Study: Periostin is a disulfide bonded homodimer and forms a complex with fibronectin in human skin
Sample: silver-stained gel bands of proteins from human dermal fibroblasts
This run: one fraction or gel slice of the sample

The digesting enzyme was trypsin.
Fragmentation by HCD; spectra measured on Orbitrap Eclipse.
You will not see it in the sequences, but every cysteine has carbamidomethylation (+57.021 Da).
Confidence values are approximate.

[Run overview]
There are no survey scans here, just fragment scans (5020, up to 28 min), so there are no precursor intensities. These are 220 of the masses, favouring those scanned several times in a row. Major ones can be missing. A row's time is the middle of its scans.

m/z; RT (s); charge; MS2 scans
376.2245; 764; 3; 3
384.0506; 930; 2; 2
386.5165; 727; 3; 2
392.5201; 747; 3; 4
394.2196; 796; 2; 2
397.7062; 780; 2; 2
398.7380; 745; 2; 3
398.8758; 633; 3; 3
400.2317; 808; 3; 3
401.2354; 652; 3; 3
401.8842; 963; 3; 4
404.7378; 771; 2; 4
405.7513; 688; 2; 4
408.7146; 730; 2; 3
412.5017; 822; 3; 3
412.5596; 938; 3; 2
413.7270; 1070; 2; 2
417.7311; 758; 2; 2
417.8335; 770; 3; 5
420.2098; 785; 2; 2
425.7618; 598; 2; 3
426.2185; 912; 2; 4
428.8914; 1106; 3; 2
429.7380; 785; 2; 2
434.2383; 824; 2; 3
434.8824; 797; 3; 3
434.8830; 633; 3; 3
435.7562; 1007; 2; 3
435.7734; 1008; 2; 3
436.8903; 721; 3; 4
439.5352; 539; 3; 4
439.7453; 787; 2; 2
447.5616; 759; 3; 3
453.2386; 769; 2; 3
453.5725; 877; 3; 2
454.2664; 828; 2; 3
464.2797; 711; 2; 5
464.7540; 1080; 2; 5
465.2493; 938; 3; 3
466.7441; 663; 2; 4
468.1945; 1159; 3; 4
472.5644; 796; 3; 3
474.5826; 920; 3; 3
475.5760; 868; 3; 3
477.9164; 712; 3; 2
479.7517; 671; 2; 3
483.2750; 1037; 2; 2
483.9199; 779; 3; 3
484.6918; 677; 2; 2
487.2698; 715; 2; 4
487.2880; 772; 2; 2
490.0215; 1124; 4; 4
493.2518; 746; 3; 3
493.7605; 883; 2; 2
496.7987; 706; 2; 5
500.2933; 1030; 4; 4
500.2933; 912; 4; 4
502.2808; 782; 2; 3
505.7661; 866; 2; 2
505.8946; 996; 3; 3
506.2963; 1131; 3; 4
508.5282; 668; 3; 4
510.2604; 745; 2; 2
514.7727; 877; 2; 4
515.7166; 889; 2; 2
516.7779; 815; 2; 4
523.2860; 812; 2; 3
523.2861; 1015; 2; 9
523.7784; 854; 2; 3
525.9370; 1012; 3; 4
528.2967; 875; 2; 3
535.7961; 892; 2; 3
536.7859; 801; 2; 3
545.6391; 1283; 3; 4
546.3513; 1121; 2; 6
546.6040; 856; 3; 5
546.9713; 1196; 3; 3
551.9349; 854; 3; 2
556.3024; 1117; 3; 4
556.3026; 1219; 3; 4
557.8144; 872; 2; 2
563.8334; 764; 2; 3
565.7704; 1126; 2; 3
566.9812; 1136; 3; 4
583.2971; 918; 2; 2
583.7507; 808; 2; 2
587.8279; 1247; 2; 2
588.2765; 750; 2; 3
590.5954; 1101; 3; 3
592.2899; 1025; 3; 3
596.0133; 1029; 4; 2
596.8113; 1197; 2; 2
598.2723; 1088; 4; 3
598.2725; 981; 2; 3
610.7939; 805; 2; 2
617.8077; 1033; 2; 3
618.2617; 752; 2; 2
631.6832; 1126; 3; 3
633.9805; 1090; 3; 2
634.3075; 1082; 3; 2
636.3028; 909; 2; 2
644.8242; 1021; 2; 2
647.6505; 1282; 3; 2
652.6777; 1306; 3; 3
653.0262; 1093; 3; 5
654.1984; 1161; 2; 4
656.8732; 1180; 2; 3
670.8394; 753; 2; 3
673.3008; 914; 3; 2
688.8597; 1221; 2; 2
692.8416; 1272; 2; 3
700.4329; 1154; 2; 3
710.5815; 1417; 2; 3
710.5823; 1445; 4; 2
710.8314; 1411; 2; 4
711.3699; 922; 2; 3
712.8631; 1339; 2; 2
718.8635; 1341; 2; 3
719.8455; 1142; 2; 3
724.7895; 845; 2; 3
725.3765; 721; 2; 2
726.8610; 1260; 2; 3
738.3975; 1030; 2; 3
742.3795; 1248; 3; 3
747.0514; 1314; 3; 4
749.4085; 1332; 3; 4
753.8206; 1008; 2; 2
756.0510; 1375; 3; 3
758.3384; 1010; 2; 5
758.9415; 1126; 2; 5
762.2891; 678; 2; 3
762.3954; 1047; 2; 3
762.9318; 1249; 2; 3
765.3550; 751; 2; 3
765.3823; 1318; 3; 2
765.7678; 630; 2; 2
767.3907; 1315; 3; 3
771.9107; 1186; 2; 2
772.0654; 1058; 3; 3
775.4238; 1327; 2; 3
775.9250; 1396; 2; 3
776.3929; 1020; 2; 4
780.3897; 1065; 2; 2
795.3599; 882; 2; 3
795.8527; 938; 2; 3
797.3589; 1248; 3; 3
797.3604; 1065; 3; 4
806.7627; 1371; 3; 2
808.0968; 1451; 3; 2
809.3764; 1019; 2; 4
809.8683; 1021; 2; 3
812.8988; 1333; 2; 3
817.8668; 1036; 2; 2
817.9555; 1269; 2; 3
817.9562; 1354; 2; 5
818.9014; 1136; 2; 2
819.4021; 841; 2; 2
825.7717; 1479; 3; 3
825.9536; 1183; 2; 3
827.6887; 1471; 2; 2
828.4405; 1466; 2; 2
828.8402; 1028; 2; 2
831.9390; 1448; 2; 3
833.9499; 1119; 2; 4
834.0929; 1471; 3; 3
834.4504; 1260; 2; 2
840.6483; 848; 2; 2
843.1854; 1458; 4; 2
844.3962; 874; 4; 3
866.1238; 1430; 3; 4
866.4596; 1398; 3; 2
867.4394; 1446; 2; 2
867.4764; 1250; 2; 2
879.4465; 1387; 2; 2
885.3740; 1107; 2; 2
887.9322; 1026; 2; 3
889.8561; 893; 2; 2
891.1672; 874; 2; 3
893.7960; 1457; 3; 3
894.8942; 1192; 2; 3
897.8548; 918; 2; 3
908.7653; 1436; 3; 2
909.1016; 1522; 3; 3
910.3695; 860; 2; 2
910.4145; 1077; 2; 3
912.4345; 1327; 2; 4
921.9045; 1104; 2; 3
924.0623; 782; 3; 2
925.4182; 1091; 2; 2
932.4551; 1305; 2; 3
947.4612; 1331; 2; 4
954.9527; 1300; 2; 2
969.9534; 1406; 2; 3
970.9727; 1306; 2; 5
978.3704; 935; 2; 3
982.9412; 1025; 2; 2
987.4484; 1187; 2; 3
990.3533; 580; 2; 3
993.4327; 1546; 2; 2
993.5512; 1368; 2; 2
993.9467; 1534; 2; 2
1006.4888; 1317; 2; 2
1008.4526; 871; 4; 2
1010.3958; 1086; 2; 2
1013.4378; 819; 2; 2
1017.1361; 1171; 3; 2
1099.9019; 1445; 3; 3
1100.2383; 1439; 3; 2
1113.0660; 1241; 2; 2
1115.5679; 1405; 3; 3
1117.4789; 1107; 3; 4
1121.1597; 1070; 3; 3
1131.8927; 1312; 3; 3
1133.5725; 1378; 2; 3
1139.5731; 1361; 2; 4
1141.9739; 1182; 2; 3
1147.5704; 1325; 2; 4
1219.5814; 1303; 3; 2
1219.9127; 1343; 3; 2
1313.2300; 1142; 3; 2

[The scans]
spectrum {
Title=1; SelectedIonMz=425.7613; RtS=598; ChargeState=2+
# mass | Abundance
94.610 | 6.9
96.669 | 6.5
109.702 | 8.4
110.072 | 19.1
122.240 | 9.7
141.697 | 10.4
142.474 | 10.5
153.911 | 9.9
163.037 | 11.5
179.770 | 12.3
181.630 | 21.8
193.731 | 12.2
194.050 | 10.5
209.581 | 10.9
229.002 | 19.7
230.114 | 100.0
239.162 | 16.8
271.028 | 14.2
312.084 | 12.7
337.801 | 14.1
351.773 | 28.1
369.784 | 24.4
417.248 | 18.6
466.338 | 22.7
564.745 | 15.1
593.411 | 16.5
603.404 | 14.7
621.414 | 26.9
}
ID: TQKFKAK
Probability correct: 55%
Fragment annotation: 230.114 b2; 417.248 precursor-NH3^2+; 621.414 y5

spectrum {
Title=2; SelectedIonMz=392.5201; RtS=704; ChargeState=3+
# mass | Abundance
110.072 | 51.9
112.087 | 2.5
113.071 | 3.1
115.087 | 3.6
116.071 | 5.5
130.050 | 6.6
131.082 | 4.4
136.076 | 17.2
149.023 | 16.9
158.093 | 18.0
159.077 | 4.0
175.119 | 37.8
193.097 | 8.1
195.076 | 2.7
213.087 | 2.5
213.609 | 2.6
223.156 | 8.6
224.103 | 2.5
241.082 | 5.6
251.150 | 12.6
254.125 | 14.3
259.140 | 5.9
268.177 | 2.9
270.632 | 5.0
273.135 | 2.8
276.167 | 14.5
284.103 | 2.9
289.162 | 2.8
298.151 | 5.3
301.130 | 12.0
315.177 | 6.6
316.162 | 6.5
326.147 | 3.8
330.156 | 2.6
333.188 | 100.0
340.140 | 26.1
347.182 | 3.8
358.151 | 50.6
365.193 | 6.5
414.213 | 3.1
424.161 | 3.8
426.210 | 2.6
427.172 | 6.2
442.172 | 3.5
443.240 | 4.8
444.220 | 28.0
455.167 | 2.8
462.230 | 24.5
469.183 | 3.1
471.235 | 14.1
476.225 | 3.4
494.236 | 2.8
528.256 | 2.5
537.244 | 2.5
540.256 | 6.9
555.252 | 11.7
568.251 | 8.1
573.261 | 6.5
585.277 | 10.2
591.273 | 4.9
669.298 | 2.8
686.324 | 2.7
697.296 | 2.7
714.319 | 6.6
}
ID: GYHLNEEGTR
Probability correct: 99%
Fragment annotation: 110.072 immonium H; 112.087 immonium R-NH3; 131.082 GT-CO internal; 136.076 immonium Y; 158.093 y1-NH3; 159.077 GT internal; 175.119 y1; 193.097 a2; 223.156 HL-CO internal; 251.150 HL internal; 259.140 y2-NH3; 273.135 YH-CO internal; 276.167 y2; 301.130 YH internal; 315.177 y3-H2O; 316.162 y3-NH3; 330.156 a3; 333.188 y3; 340.140 b3-H2O; 358.151 b3; 365.193 HLN internal; 414.213 YHL internal; 443.240 a4; 444.220 y4-H2O; 462.230 y4; 471.235 b4; 494.236 HLNE internal; 528.256 YHLN internal; 568.251 b5-NH3; 573.261 y5-H2O; 585.277 b5; 591.273 y5; 686.324 a6; 697.296 b6-NH3; 714.319 b6

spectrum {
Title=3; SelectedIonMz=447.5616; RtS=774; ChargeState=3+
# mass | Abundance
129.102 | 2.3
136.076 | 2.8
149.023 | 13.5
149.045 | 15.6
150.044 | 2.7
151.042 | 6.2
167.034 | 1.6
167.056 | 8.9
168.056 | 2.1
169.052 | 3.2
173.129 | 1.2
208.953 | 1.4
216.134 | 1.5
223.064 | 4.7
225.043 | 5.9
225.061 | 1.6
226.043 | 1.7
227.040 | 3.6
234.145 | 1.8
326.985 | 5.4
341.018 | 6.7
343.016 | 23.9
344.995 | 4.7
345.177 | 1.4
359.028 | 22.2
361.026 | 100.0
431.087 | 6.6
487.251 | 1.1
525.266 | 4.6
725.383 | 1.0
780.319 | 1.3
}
ID: SKAEAESLYQSK
Probability correct: 90%
Fragment annotation: 129.102 y1-H2O; 136.076 immonium Y; 216.134 b2; 234.145 y2; 345.177 y3-NH3; 487.251 b5; 525.266 y4; 725.383 y6

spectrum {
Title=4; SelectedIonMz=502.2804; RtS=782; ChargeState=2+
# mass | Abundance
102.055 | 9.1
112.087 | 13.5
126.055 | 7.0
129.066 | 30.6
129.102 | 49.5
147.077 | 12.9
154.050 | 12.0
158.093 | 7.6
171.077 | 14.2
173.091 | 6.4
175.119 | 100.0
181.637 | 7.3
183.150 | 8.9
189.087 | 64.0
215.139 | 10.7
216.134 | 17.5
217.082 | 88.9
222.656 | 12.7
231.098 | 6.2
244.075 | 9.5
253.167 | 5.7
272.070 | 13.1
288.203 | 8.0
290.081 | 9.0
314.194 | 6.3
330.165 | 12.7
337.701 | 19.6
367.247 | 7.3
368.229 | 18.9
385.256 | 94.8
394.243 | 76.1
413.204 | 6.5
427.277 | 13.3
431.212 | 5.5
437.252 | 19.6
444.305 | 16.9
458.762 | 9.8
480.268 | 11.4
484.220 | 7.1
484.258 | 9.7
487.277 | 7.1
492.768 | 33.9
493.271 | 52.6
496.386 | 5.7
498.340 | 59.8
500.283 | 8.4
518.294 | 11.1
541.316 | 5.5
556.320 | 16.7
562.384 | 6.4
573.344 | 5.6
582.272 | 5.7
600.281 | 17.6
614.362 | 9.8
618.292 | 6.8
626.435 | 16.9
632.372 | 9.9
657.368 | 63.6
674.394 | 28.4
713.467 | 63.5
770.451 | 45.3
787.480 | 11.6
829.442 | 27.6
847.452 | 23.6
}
ID: SEITELRR
Probability correct: 99%
Fragment annotation: 102.055 immonium E; 112.087 immonium R-NH3; 158.093 y1-NH3; 175.119 y1; 189.087 a2; 215.139 IT internal; 217.082 b2; 231.098 TE internal; 314.194 y2-NH3; 330.165 b3; 337.701 y5^2+; 394.243 y6^2+; 413.204 b4-H2O; 427.277 y3-NH3; 431.212 b4; 444.305 y3; 458.762 y7^2+; 493.271 precursor-H2O^2+; 500.283 TELR internal; 556.320 y4-NH3; 573.344 y4; 657.368 y5-NH3; 674.394 y5; 770.451 y6-NH3; 787.480 y6; 829.442 b7

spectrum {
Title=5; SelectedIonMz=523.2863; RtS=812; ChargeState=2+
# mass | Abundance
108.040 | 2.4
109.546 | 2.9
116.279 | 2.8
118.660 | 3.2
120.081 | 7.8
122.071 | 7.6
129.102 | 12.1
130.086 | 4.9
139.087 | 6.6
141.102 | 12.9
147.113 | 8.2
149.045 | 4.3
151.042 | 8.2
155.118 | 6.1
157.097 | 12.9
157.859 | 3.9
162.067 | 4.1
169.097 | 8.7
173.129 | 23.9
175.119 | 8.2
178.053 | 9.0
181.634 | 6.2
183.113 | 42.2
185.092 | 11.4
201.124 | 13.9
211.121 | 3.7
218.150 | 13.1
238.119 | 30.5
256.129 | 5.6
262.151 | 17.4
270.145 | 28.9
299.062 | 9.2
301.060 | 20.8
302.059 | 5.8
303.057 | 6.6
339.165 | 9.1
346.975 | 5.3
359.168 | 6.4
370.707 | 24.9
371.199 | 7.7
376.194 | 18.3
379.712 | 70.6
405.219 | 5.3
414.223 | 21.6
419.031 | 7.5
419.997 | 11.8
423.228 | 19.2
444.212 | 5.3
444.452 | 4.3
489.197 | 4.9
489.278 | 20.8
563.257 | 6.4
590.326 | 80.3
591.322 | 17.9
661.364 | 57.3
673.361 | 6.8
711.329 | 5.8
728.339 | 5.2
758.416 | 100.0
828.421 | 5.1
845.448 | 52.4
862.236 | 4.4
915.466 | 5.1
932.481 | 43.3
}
ID: LSSPATLNSR
Probability correct: 99%
Fragment annotation: 141.102 PA-CO internal; 157.097 SP-CO internal; 169.097 PA internal; 173.129 a2; 175.119 y1; 183.113 b2-H2O; 185.092 SP internal; 201.124 b2; 238.119 SPA-H2O internal; 256.129 SPA internal; 262.151 y2; 270.145 b3-H2O; 359.168 y3-NH3; 370.707 y7-H2O^2+; 371.199 y7-NH3^2+; 376.194 y3; 379.712 y7^2+; 414.223 y8-H2O^2+; 423.228 y8^2+; 489.278 y4; 590.326 y5; 661.364 y6; 758.416 y7; 828.421 y8-NH3; 845.448 y8; 932.481 y9

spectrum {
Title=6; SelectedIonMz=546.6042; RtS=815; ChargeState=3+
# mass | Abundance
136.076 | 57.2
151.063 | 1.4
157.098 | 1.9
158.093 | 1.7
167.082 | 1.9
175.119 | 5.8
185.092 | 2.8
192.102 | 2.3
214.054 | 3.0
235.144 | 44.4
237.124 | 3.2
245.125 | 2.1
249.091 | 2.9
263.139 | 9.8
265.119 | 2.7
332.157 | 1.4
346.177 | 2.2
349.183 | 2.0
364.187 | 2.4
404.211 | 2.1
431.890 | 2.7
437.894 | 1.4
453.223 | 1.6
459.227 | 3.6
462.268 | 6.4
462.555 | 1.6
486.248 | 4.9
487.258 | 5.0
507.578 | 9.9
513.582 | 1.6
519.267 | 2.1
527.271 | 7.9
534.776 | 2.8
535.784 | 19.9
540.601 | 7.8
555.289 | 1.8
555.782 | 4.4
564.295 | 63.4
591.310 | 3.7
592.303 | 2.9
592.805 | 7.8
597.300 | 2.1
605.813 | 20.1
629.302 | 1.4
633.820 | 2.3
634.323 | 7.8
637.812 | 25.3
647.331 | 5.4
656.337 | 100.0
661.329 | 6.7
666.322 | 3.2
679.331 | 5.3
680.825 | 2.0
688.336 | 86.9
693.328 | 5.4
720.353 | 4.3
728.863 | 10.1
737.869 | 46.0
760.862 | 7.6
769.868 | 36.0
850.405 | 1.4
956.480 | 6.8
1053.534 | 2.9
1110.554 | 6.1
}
ID: VYTM(+15.99)GPPREELSSR
Probability correct: 99%
Fragment annotation: 136.076 immonium Y; 158.093 y1-NH3; 175.119 y1; 235.144 a2; 237.124 YT-CO internal; 249.091 TM(+15.99) internal; 263.139 b2; 265.119 YT internal; 332.157 y3-NH3; 346.177 b3-H2O; 349.183 y3; 364.187 b3; 459.227 y12^3+; 462.268 y4; 487.258 y8^2+; 513.582 y13^3+; 527.271 y9-NH3^2+; 535.784 y9^2+; 540.601 precursor-H2O^3+; 555.289 y10-H2O^2+; 555.782 y10-NH3^2+; 564.295 y10^2+; 591.310 y5; 605.813 y11-CH4SO^2+; 629.302 y11-NH3^2+; 637.812 y11^2+; 656.337 y12-CH4SO^2+; 679.331 y12-H2O^2+; 688.336 y12^2+; 720.353 y6; 737.869 y13-CH4SO^2+; 760.862 y13-H2O^2+; 769.868 y13^2+; 956.480 y8-NH3; 1053.534 y9-NH3; 1110.554 y10-NH3

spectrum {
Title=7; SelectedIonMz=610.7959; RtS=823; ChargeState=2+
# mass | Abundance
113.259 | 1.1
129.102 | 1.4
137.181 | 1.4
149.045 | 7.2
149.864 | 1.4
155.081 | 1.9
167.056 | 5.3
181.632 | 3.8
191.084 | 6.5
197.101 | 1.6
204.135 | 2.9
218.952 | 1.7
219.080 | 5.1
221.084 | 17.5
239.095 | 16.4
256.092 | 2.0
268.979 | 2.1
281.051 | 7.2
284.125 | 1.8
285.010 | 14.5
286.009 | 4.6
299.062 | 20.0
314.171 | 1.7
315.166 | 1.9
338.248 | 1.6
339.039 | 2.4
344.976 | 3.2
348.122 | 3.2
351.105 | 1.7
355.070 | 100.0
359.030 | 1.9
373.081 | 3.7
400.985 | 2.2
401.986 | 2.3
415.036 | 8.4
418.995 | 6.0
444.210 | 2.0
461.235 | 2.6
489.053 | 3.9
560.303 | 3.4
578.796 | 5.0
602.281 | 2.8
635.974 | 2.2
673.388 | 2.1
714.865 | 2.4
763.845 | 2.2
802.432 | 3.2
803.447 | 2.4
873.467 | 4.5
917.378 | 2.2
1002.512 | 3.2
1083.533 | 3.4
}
ID: M(+15.99)AEAELVQEGK
Probability correct: 90%
Fragment annotation: 129.102 y1-H2O; 155.081 b2-CH4SO; 191.084 a2; 204.135 y2; 219.080 b2; 284.125 b3-CH4SO; 315.166 y3-H2O; 348.122 b3; 444.210 y4-NH3; 461.235 y4; 560.303 y5; 578.796 precursor-CH4SO^2+; 602.281 precursor-NH3^2+; 673.388 y6; 802.432 y7; 873.467 y8; 1002.512 y9

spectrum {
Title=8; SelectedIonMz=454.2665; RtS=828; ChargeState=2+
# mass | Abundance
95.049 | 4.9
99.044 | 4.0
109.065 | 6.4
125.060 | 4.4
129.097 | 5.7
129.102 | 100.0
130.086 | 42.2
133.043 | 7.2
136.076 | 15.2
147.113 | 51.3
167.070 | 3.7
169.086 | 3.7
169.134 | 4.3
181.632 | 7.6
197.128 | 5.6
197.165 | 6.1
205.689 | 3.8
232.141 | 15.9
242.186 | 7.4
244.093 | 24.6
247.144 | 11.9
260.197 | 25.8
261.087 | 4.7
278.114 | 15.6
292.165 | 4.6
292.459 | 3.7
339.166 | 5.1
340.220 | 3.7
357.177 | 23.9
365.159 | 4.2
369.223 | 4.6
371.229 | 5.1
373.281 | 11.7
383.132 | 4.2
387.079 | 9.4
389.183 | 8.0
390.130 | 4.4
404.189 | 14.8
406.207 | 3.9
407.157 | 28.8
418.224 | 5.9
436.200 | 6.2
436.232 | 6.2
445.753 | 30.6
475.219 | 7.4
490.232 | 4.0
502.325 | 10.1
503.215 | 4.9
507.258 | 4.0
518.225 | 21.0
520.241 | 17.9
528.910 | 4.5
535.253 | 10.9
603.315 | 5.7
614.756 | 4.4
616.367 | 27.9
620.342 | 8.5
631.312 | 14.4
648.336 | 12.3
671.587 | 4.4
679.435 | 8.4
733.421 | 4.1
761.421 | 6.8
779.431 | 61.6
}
ID: KYNELLK
Probability correct: 99%
Fragment annotation: 129.102 y1-H2O; 130.086 y1-NH3; 136.076 immonium Y; 147.113 y1; 242.186 y2-H2O; 244.093 NE internal; 260.197 y2; 278.114 YN internal; 292.165 b2; 339.166 NEL-H2O internal; 357.177 NEL internal; 373.281 y3; 389.183 b3-NH3; 406.207 b3; 407.157 YNE internal; 445.753 precursor-NH3^2+; 502.325 y4; 507.258 a4; 518.225 b4-NH3; 520.241 YNEL internal; 535.253 b4; 616.367 y5; 620.342 a5; 631.312 b5-NH3; 648.336 b5; 733.421 a6; 761.421 b6; 779.431 y6

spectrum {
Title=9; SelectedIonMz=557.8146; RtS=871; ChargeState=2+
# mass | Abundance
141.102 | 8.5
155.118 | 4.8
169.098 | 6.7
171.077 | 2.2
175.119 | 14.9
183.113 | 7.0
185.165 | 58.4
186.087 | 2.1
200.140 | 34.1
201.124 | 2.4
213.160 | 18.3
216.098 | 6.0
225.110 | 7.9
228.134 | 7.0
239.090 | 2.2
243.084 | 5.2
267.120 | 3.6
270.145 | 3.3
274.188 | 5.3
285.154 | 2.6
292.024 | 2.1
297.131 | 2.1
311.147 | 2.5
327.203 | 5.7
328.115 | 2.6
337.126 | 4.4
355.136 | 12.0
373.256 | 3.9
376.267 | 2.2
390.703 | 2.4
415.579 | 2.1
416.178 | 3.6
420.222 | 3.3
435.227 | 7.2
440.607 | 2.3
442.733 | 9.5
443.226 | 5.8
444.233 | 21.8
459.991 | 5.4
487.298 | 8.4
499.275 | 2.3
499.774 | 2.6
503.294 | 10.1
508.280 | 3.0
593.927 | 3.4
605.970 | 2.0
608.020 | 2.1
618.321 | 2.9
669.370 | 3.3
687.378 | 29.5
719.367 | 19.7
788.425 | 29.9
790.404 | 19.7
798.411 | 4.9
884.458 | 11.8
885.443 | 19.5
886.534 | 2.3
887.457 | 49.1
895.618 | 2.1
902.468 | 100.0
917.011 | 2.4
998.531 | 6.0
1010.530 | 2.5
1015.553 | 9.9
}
ID: VLNTEANVVR
Probability correct: 99%
Fragment annotation: 175.119 y1; 185.165 a2; 186.087 AN internal; 200.140 LN-CO internal; 213.160 b2; 216.098 NT internal; 228.134 LN internal; 274.188 y2; 285.154 ANV internal; 327.203 b3; 373.256 y3; 416.178 NTEA internal; 442.733 y8-H2O^2+; 443.226 y8-NH3^2+; 487.298 y4; 499.275 y9-H2O^2+; 499.774 y9-H2O^2+ M+1; 508.280 y9^2+; 669.370 y6-H2O; 687.378 y6; 788.425 y7; 884.458 y8-H2O; 885.443 y8-NH3; 902.468 y8; 998.531 y9-NH3; 1015.553 y9

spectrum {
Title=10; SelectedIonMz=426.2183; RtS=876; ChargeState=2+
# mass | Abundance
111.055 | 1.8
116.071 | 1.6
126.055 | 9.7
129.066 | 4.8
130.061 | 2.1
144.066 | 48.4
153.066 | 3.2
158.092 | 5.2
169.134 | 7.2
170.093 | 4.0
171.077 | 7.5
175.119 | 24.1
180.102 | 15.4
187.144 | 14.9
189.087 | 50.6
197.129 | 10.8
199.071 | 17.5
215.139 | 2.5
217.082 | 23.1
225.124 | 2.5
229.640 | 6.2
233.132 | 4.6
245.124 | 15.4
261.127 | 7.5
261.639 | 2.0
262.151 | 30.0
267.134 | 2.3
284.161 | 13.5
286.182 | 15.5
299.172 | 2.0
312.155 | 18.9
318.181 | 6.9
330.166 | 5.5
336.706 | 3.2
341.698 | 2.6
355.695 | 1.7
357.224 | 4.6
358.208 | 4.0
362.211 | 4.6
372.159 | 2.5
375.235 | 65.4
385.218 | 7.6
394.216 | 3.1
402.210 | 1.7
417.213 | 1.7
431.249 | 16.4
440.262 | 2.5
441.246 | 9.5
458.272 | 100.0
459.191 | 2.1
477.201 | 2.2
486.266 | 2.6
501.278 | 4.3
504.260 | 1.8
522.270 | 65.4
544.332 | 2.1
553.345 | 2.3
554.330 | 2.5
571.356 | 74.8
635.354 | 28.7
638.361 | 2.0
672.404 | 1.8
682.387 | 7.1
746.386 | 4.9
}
ID: DTLM(+15.99)ISR
Probability correct: 98%
Fragment annotation: 158.092 y1-NH3; 175.119 y1; 187.144 TL-CO internal; 189.087 a2; 197.129 TL-H2O internal; 199.071 b2-H2O; 215.139 TL internal; 217.082 b2; 229.640 y4-CH4SO^2+; 233.132 LM(+15.99)-CO internal; 245.124 y2-NH3; 261.127 LM(+15.99) internal; 261.639 y4^2+; 262.151 y2; 286.182 y5-CH4SO^2+; 312.155 b3-H2O; 318.181 y5^2+; 330.166 b3; 357.224 y3-H2O; 358.208 y3-NH3; 375.235 y3; 394.216 precursor-CH4SO^2+; 417.213 precursor-H2O^2+; 458.272 y4-CH4SO; 459.191 b4-H2O; 477.201 b4; 504.260 y4-H2O; 522.270 y4; 571.356 y5-CH4SO; 635.354 y5; 672.404 y6-CH4SO

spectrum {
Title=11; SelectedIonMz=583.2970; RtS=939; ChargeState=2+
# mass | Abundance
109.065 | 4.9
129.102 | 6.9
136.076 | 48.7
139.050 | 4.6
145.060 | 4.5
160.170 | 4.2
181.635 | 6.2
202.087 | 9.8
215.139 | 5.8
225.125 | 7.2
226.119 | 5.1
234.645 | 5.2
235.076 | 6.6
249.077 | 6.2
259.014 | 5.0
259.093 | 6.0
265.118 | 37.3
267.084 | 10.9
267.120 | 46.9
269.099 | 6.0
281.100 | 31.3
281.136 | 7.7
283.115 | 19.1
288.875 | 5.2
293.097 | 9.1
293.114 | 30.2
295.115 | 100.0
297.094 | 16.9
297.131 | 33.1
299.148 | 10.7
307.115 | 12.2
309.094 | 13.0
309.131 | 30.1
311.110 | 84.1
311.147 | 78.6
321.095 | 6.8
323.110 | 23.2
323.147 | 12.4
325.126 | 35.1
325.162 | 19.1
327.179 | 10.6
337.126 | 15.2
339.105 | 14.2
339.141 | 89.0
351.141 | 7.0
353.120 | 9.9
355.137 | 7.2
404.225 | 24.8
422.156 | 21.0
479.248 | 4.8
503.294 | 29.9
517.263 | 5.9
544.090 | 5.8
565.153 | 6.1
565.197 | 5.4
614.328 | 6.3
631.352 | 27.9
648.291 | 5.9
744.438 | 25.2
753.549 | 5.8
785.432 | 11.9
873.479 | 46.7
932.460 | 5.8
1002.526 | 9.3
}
ID: YEELQVTAGR
Probability correct: 99%
Fragment annotation: 136.076 immonium Y; 265.118 a2; 293.114 b2; 404.225 y4; 422.156 b3; 503.294 y5; 614.328 y6-NH3; 631.352 y6; 744.438 y7; 873.479 y8; 1002.526 y9

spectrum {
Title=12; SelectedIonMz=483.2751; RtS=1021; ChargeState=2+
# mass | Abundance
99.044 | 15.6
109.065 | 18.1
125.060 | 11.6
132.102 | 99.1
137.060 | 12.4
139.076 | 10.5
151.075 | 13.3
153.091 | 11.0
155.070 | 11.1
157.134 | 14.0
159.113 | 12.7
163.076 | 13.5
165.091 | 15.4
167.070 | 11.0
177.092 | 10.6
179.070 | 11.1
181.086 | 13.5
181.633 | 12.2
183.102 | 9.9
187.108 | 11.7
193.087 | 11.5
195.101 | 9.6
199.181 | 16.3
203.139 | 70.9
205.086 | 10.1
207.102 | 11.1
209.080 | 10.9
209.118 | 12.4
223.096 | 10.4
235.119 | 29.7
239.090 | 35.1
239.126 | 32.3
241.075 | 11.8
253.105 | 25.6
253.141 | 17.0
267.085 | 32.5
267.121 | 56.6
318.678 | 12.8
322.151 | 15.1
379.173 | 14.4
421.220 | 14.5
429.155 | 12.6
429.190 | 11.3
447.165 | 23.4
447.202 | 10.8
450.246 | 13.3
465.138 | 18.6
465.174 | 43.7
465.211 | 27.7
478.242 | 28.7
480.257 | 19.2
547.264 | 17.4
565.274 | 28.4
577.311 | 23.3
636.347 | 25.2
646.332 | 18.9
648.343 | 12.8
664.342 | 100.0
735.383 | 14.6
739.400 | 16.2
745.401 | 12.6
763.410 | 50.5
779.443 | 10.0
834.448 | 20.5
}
ID: VSPHSGVVAL
Probability correct: 99%
Fragment annotation: 132.102 y1; 159.113 a2; 187.108 b2; 203.139 y2; 322.151 SPH internal; 379.173 PHSG internal; 421.220 b4; 478.242 PHSGV internal; 547.264 b6-H2O; 565.274 b6; 577.311 PHSGVV internal; 636.347 a7; 646.332 b7-H2O; 664.342 b7; 745.401 b8-H2O; 763.410 b8; 779.443 y8; 834.448 b9

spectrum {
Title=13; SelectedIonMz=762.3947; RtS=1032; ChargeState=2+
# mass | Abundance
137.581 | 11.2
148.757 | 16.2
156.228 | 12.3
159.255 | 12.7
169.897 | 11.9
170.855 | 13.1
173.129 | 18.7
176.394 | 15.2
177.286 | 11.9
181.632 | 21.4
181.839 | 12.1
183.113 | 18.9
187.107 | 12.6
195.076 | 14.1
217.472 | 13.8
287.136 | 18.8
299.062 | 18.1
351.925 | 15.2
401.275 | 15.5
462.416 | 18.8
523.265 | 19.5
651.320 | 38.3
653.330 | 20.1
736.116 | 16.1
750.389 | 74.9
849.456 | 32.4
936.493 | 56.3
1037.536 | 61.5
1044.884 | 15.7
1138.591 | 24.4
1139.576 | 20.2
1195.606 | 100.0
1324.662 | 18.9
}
ID: VTQGTTSVVQSFNR
Probability correct: 99%
Fragment annotation: 173.129 a2; 183.113 b2-H2O; 187.107 SV internal; 287.136 TQG internal; 523.265 y4; 651.320 y5; 653.330 y12-H2O^2+; 750.389 y6; 849.456 y7; 936.493 y8; 1037.536 y9; 1138.591 y10; 1195.606 y11

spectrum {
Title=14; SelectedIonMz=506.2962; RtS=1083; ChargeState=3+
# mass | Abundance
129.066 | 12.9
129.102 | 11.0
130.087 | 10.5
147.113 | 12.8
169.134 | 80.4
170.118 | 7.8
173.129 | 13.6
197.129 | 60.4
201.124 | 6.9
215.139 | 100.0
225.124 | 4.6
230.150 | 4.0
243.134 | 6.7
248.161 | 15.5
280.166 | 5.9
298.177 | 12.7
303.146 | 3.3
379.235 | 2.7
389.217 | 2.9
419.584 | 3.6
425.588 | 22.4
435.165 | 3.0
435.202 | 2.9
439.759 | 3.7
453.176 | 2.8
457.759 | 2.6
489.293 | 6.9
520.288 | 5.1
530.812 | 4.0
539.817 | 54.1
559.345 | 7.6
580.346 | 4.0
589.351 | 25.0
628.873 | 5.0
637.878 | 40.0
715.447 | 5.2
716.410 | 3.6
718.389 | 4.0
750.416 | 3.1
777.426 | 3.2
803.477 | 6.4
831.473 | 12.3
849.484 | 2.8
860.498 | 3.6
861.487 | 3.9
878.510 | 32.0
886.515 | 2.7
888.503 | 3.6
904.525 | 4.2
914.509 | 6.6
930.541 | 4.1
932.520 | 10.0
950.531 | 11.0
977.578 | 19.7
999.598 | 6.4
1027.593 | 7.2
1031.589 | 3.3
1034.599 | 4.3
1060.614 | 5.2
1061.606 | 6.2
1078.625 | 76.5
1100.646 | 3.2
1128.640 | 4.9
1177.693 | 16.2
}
ID: EIPVTVYRPTLTK
Probability correct: 99%
Fragment annotation: 129.102 y1-H2O; 130.087 y1-NH3; 147.113 y1; 169.134 PV-CO internal; 173.129 VT-CO internal; 197.129 PV internal; 201.124 VT internal; 215.139 a2; 225.124 b2-H2O; 230.150 y2-H2O; 243.134 b2; 248.161 y2; 280.166 PVT-H2O internal; 298.177 PVT internal; 425.588 y11^3+; 439.759 y7^2+; 489.293 y8^2+; 520.288 TVYR internal; 530.812 y9-H2O^2+; 539.817 y9^2+; 559.345 y5; 580.346 y10-H2O^2+; 589.351 y10^2+; 628.873 y11-H2O^2+; 637.878 y11^2+; 715.447 y6; 716.410 PVTVYR internal; 860.498 y7-H2O; 861.487 y7-NH3; 878.510 y7; 977.578 y8; 1060.614 y9-H2O; 1061.606 y9-NH3; 1078.625 y9; 1177.693 y10

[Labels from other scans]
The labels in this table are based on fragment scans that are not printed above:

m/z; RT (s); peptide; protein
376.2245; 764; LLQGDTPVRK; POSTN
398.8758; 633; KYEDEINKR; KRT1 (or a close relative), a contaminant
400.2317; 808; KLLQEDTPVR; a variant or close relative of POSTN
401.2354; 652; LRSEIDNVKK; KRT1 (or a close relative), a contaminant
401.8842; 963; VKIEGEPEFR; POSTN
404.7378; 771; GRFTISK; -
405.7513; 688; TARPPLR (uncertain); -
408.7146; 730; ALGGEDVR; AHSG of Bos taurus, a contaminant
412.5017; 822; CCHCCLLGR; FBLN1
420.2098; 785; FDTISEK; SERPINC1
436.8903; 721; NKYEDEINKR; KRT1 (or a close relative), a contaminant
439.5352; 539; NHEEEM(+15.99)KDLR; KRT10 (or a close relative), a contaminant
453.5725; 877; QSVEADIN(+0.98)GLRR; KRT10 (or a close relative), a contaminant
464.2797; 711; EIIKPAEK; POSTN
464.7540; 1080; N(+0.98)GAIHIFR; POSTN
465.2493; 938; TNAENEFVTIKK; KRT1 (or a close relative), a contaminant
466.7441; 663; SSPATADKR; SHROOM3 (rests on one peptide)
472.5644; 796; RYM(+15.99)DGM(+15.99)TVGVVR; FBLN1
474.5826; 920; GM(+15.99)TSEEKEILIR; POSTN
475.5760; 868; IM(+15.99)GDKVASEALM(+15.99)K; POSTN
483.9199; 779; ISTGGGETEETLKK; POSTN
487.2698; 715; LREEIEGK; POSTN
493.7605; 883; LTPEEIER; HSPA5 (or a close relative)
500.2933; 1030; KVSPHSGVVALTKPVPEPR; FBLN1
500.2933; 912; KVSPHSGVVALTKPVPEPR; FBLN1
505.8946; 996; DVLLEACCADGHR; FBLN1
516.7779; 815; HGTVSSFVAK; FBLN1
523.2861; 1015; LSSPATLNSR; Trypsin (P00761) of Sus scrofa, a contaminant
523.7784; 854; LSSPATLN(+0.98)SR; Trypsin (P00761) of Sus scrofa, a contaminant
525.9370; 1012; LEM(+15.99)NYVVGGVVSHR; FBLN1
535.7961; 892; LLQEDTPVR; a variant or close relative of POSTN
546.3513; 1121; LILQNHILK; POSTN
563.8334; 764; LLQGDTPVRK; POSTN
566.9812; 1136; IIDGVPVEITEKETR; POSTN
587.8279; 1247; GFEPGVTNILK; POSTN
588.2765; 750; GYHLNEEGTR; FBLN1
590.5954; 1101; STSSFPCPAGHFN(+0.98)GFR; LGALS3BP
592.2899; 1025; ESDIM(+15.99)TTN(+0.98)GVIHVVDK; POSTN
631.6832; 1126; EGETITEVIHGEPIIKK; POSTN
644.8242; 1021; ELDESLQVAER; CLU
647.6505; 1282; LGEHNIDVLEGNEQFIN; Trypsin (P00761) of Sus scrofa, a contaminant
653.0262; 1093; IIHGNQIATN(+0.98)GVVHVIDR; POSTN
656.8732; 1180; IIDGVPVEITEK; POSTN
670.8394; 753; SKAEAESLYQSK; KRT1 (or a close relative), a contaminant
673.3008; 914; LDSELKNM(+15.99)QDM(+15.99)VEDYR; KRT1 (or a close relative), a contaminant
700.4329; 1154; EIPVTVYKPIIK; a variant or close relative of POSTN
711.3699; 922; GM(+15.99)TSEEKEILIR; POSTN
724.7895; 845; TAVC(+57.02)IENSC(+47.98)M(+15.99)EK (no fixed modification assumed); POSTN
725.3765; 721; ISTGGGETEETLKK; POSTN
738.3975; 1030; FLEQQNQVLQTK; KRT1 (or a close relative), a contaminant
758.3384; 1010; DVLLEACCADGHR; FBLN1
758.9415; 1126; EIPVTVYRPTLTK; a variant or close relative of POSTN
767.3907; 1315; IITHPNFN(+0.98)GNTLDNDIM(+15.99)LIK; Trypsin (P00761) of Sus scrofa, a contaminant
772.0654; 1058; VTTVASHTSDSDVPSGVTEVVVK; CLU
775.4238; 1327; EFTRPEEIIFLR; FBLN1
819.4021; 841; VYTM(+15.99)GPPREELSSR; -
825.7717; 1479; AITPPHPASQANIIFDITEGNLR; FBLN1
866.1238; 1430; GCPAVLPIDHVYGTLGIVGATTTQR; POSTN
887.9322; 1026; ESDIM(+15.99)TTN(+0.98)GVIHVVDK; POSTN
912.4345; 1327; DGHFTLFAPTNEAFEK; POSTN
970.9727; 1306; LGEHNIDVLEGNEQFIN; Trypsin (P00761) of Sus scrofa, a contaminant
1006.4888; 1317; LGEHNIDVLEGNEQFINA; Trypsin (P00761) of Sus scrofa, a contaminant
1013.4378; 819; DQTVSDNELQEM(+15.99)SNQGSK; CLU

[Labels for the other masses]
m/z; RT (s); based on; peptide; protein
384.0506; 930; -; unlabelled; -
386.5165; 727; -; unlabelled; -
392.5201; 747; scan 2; GYHLNEEGTR; FBLN1
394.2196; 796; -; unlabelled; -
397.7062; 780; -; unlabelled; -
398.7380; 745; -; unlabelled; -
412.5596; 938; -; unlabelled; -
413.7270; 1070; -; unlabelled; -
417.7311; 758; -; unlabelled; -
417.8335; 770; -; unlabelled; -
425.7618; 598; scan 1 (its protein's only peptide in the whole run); TQKFKAK (uncertain); ANKRD13B, if the peptide is right (rests on one peptide)
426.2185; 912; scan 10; DTLM(+15.99)ISR; -
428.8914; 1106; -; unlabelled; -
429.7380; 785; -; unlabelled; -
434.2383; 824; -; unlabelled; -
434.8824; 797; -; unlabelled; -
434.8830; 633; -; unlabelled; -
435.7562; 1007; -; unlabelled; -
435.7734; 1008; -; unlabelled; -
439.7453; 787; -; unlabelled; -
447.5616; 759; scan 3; SKAEAESLYQSK; KRT1 (or a close relative), a contaminant
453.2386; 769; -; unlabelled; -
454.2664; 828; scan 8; KYNELLK; CLU
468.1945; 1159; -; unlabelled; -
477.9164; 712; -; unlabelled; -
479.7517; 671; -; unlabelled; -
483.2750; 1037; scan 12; VSPHSGVVAL; FBLN1
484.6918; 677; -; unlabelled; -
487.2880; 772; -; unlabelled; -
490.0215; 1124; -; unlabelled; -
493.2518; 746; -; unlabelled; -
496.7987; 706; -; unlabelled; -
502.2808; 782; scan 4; SEITELRR; KRT10 (or a close relative), a contaminant
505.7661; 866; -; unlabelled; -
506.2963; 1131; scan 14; EIPVTVYRPTLTK; a variant or close relative of POSTN
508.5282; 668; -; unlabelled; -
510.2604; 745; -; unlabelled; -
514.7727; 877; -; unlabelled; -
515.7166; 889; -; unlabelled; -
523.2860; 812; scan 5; LSSPATLNSR; Trypsin (P00761) of Sus scrofa, a contaminant
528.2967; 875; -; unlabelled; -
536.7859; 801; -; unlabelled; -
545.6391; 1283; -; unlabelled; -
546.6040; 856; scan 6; VYTM(+15.99)GPPREELSSR; -
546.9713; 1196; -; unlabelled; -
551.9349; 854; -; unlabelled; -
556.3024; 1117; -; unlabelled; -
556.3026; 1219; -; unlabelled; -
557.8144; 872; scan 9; VLNTEANVVR; QSOX1
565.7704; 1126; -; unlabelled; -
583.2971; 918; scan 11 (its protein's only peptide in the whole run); YEELQVTAGR; KRT6A (or a close relative), a contaminant (rests on one peptide)
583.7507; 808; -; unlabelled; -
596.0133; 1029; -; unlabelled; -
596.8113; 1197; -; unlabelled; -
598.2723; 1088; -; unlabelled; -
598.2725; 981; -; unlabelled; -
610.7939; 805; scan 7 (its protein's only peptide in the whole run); M(+15.99)AEAELVQEGK; CASP14, a contaminant (rests on one peptide)
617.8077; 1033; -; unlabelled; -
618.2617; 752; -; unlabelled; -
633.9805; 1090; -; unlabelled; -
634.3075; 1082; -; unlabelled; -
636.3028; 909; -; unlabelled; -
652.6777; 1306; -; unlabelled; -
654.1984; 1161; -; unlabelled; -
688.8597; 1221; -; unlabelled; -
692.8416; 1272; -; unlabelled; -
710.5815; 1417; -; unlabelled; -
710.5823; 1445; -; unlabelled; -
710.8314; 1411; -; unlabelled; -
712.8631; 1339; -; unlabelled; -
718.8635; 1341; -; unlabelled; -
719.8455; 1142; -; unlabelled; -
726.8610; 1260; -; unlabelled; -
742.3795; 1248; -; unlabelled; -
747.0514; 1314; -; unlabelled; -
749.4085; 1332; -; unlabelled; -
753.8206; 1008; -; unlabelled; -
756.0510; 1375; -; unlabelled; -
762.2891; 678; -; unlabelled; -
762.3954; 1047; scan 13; VTQGTTSVVQSFNR; -
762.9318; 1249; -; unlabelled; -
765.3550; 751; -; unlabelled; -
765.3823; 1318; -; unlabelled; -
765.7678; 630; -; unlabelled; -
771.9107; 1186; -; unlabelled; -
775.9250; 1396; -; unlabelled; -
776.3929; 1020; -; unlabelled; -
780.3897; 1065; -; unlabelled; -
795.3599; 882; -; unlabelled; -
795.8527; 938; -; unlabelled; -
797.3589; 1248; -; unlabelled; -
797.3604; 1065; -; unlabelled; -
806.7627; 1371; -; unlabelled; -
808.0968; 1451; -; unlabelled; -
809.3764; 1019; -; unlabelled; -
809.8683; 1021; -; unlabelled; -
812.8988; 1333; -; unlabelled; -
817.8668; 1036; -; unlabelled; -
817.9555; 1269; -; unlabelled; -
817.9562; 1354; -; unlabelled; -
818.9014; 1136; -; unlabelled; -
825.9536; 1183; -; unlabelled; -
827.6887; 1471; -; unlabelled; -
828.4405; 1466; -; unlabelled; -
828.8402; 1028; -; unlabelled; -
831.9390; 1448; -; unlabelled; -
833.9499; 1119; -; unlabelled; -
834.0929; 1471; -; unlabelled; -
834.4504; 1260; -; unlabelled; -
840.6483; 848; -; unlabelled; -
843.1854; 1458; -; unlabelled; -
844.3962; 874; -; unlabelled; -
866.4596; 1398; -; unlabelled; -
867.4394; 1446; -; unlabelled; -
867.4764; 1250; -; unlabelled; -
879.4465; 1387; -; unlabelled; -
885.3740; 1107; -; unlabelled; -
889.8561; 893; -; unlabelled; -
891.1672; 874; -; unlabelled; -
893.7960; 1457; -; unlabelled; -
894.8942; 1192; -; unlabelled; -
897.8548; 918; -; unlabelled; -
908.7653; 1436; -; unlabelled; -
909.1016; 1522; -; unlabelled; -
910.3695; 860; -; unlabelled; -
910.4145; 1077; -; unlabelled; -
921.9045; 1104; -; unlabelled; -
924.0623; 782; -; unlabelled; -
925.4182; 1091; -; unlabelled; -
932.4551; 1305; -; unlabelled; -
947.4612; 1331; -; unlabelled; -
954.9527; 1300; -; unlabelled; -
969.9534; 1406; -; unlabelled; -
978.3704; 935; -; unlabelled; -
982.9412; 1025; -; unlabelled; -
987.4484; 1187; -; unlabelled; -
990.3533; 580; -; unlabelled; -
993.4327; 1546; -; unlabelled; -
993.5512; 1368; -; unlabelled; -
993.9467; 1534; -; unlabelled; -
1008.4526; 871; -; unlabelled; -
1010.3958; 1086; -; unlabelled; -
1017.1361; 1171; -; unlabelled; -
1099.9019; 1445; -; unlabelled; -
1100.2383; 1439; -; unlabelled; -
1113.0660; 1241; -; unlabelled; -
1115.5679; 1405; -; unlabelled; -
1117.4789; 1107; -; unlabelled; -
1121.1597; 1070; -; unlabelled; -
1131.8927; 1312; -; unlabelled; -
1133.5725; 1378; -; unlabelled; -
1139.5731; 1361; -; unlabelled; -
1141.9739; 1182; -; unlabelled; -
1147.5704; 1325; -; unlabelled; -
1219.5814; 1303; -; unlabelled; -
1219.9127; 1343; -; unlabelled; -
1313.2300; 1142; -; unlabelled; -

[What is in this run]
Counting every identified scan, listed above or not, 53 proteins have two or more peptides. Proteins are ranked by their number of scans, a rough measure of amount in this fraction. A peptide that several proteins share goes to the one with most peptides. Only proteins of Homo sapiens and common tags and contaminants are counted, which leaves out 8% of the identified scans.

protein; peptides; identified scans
Periostin (POSTN, Q15063); 44; 120
Trypsin (P00761, Sus scrofa), a common contaminant; 18; 67
Fibulin-1 (FBLN1, P23142); 26; 59
Keratin, type II cytoskeletal 1 (KRT1, P04264), a common contaminant; 29; 42
Keratin, type I cytoskeletal 10 (KRT10, P13645), a common contaminant; 23; 31
Keratin, type II cytoskeletal 2 epidermal (KRT2, P35908), a common contaminant; 21; 23
Isoform C of Fibulin-1 (FBLN1, P23142-4); 10; 23
Clusterin (CLU, P10909); 15; 19
Fibronectin (FN1, P02751); 13; 15
Galectin-3-binding protein (LGALS3BP, Q08380); 12; 14
Keratin, type I cytoskeletal 9 (KRT9, P35527), a common contaminant; 12; 13
Actin, cytoplasmic 2 (ACTG1, P63261) (or a close relative); 11; 11
Keratin, type II cytoskeletal 5 (KRT5, P13647), a common contaminant; 9; 9
Alpha-1-antiproteinase (SERPINA1, P34955, Bos taurus), a common contaminant; 8; 9
Gelsolin (GSN, P06396); 8; 8
Keratin, type I cytoskeletal 14 (KRT14, P02533), a common contaminant; 8; 8
Collagen alpha-1(I) chain (COL1A1, P02452); 8; 8
Glia-derived nexin (SERPINE2, P07093); 7; 8
Serpin B4 (SERPINB4, P48594); 7; 7
Vimentin (VIM, P08670); 7; 7
Endoplasmic reticulum chaperone BiP (HSPA5, P11021); 7; 7
Alpha-2-HS-glycoprotein (AHSG, P12763, Bos taurus), a common contaminant; 5; 7
A disintegrin and metalloproteinase with thrombospondin motifs 1 (ADAMTS1, Q9UHI8); 6; 6
Collagen alpha-2(I) chain (COL1A2, P08123); 6; 6
Albumin (ALB, P02769, Bos taurus), a common contaminant; 6; 6
Inter-alpha-trypsin inhibitor heavy chain H2 (ITIH2, P19823); 5; 6
Prothrombin (F2, P00735, Bos taurus), a common contaminant; 5; 5
Sulfhydryl oxidase 1 (QSOX1, O00391); 4; 5
Mannan-binding lectin serine protease 1 (MASP1, P48740); 4; 5
Annexin A2 (ANXA2, P07355); 4; 4
Phospholipid transfer protein (PLTP, P55058); 4; 4
Antithrombin-III (SERPINC1, P01008); 3; 3
Podocan (PODN, Q7Z5L7); 3; 3
Prolargin (PRELP, P51888); 3; 3
Plasminogen (PLG, P00747); 2; 3
Phosphatidylinositol-glycan-specific phospholipase D (GPLD1, P80108); 2; 3
Collagen alpha-1(VI) chain (COL6A1, P12109); 2; 2
Myristoylated alanine-rich C-kinase substrate (MARCKS, P29966); 2; 2
Calmodulin-like protein 5 (CALML5, Q9NZT1), a common contaminant; 2; 2
Glyceraldehyde-3-phosphate dehydrogenase (GAPDH, P04406); 2; 2
Complement C1r subcomponent (C1R, P00736); 2; 2
Immunoglobulin gamma-1 heavy chain (P0DOX5) (or a close relative); 2; 2
Albumin (ALB, P02768); 2; 2
Heterogeneous nuclear ribonucleoprotein M (HNRNPM, P52272); 2; 2
Complement C1s subcomponent (C1S, P09871); 2; 2
Heat shock 70 kDa protein 1A (HSPA1A, P0DMV8); 2; 2
Protein S100-A8 (S100A8, P05109); 2; 2
Annexin A1 (ANXA1, P04083); 2; 2
Dermcidin (DCD, P81605), a common contaminant; 2; 2
Splicing factor, proline- and glutamine-rich (SFPQ, P23246); 2; 2
Inter-alpha-trypsin inhibitor heavy chain H4 (ITIH4, Q3T052, Bos taurus), a common contaminant; 2; 2
Beta-lactoglobulin (LGB, P02754, Bos taurus), a common contaminant; 2; 2
Lysozyme C (LYZ, P00698, Gallus gallus), a common contaminant; 2; 2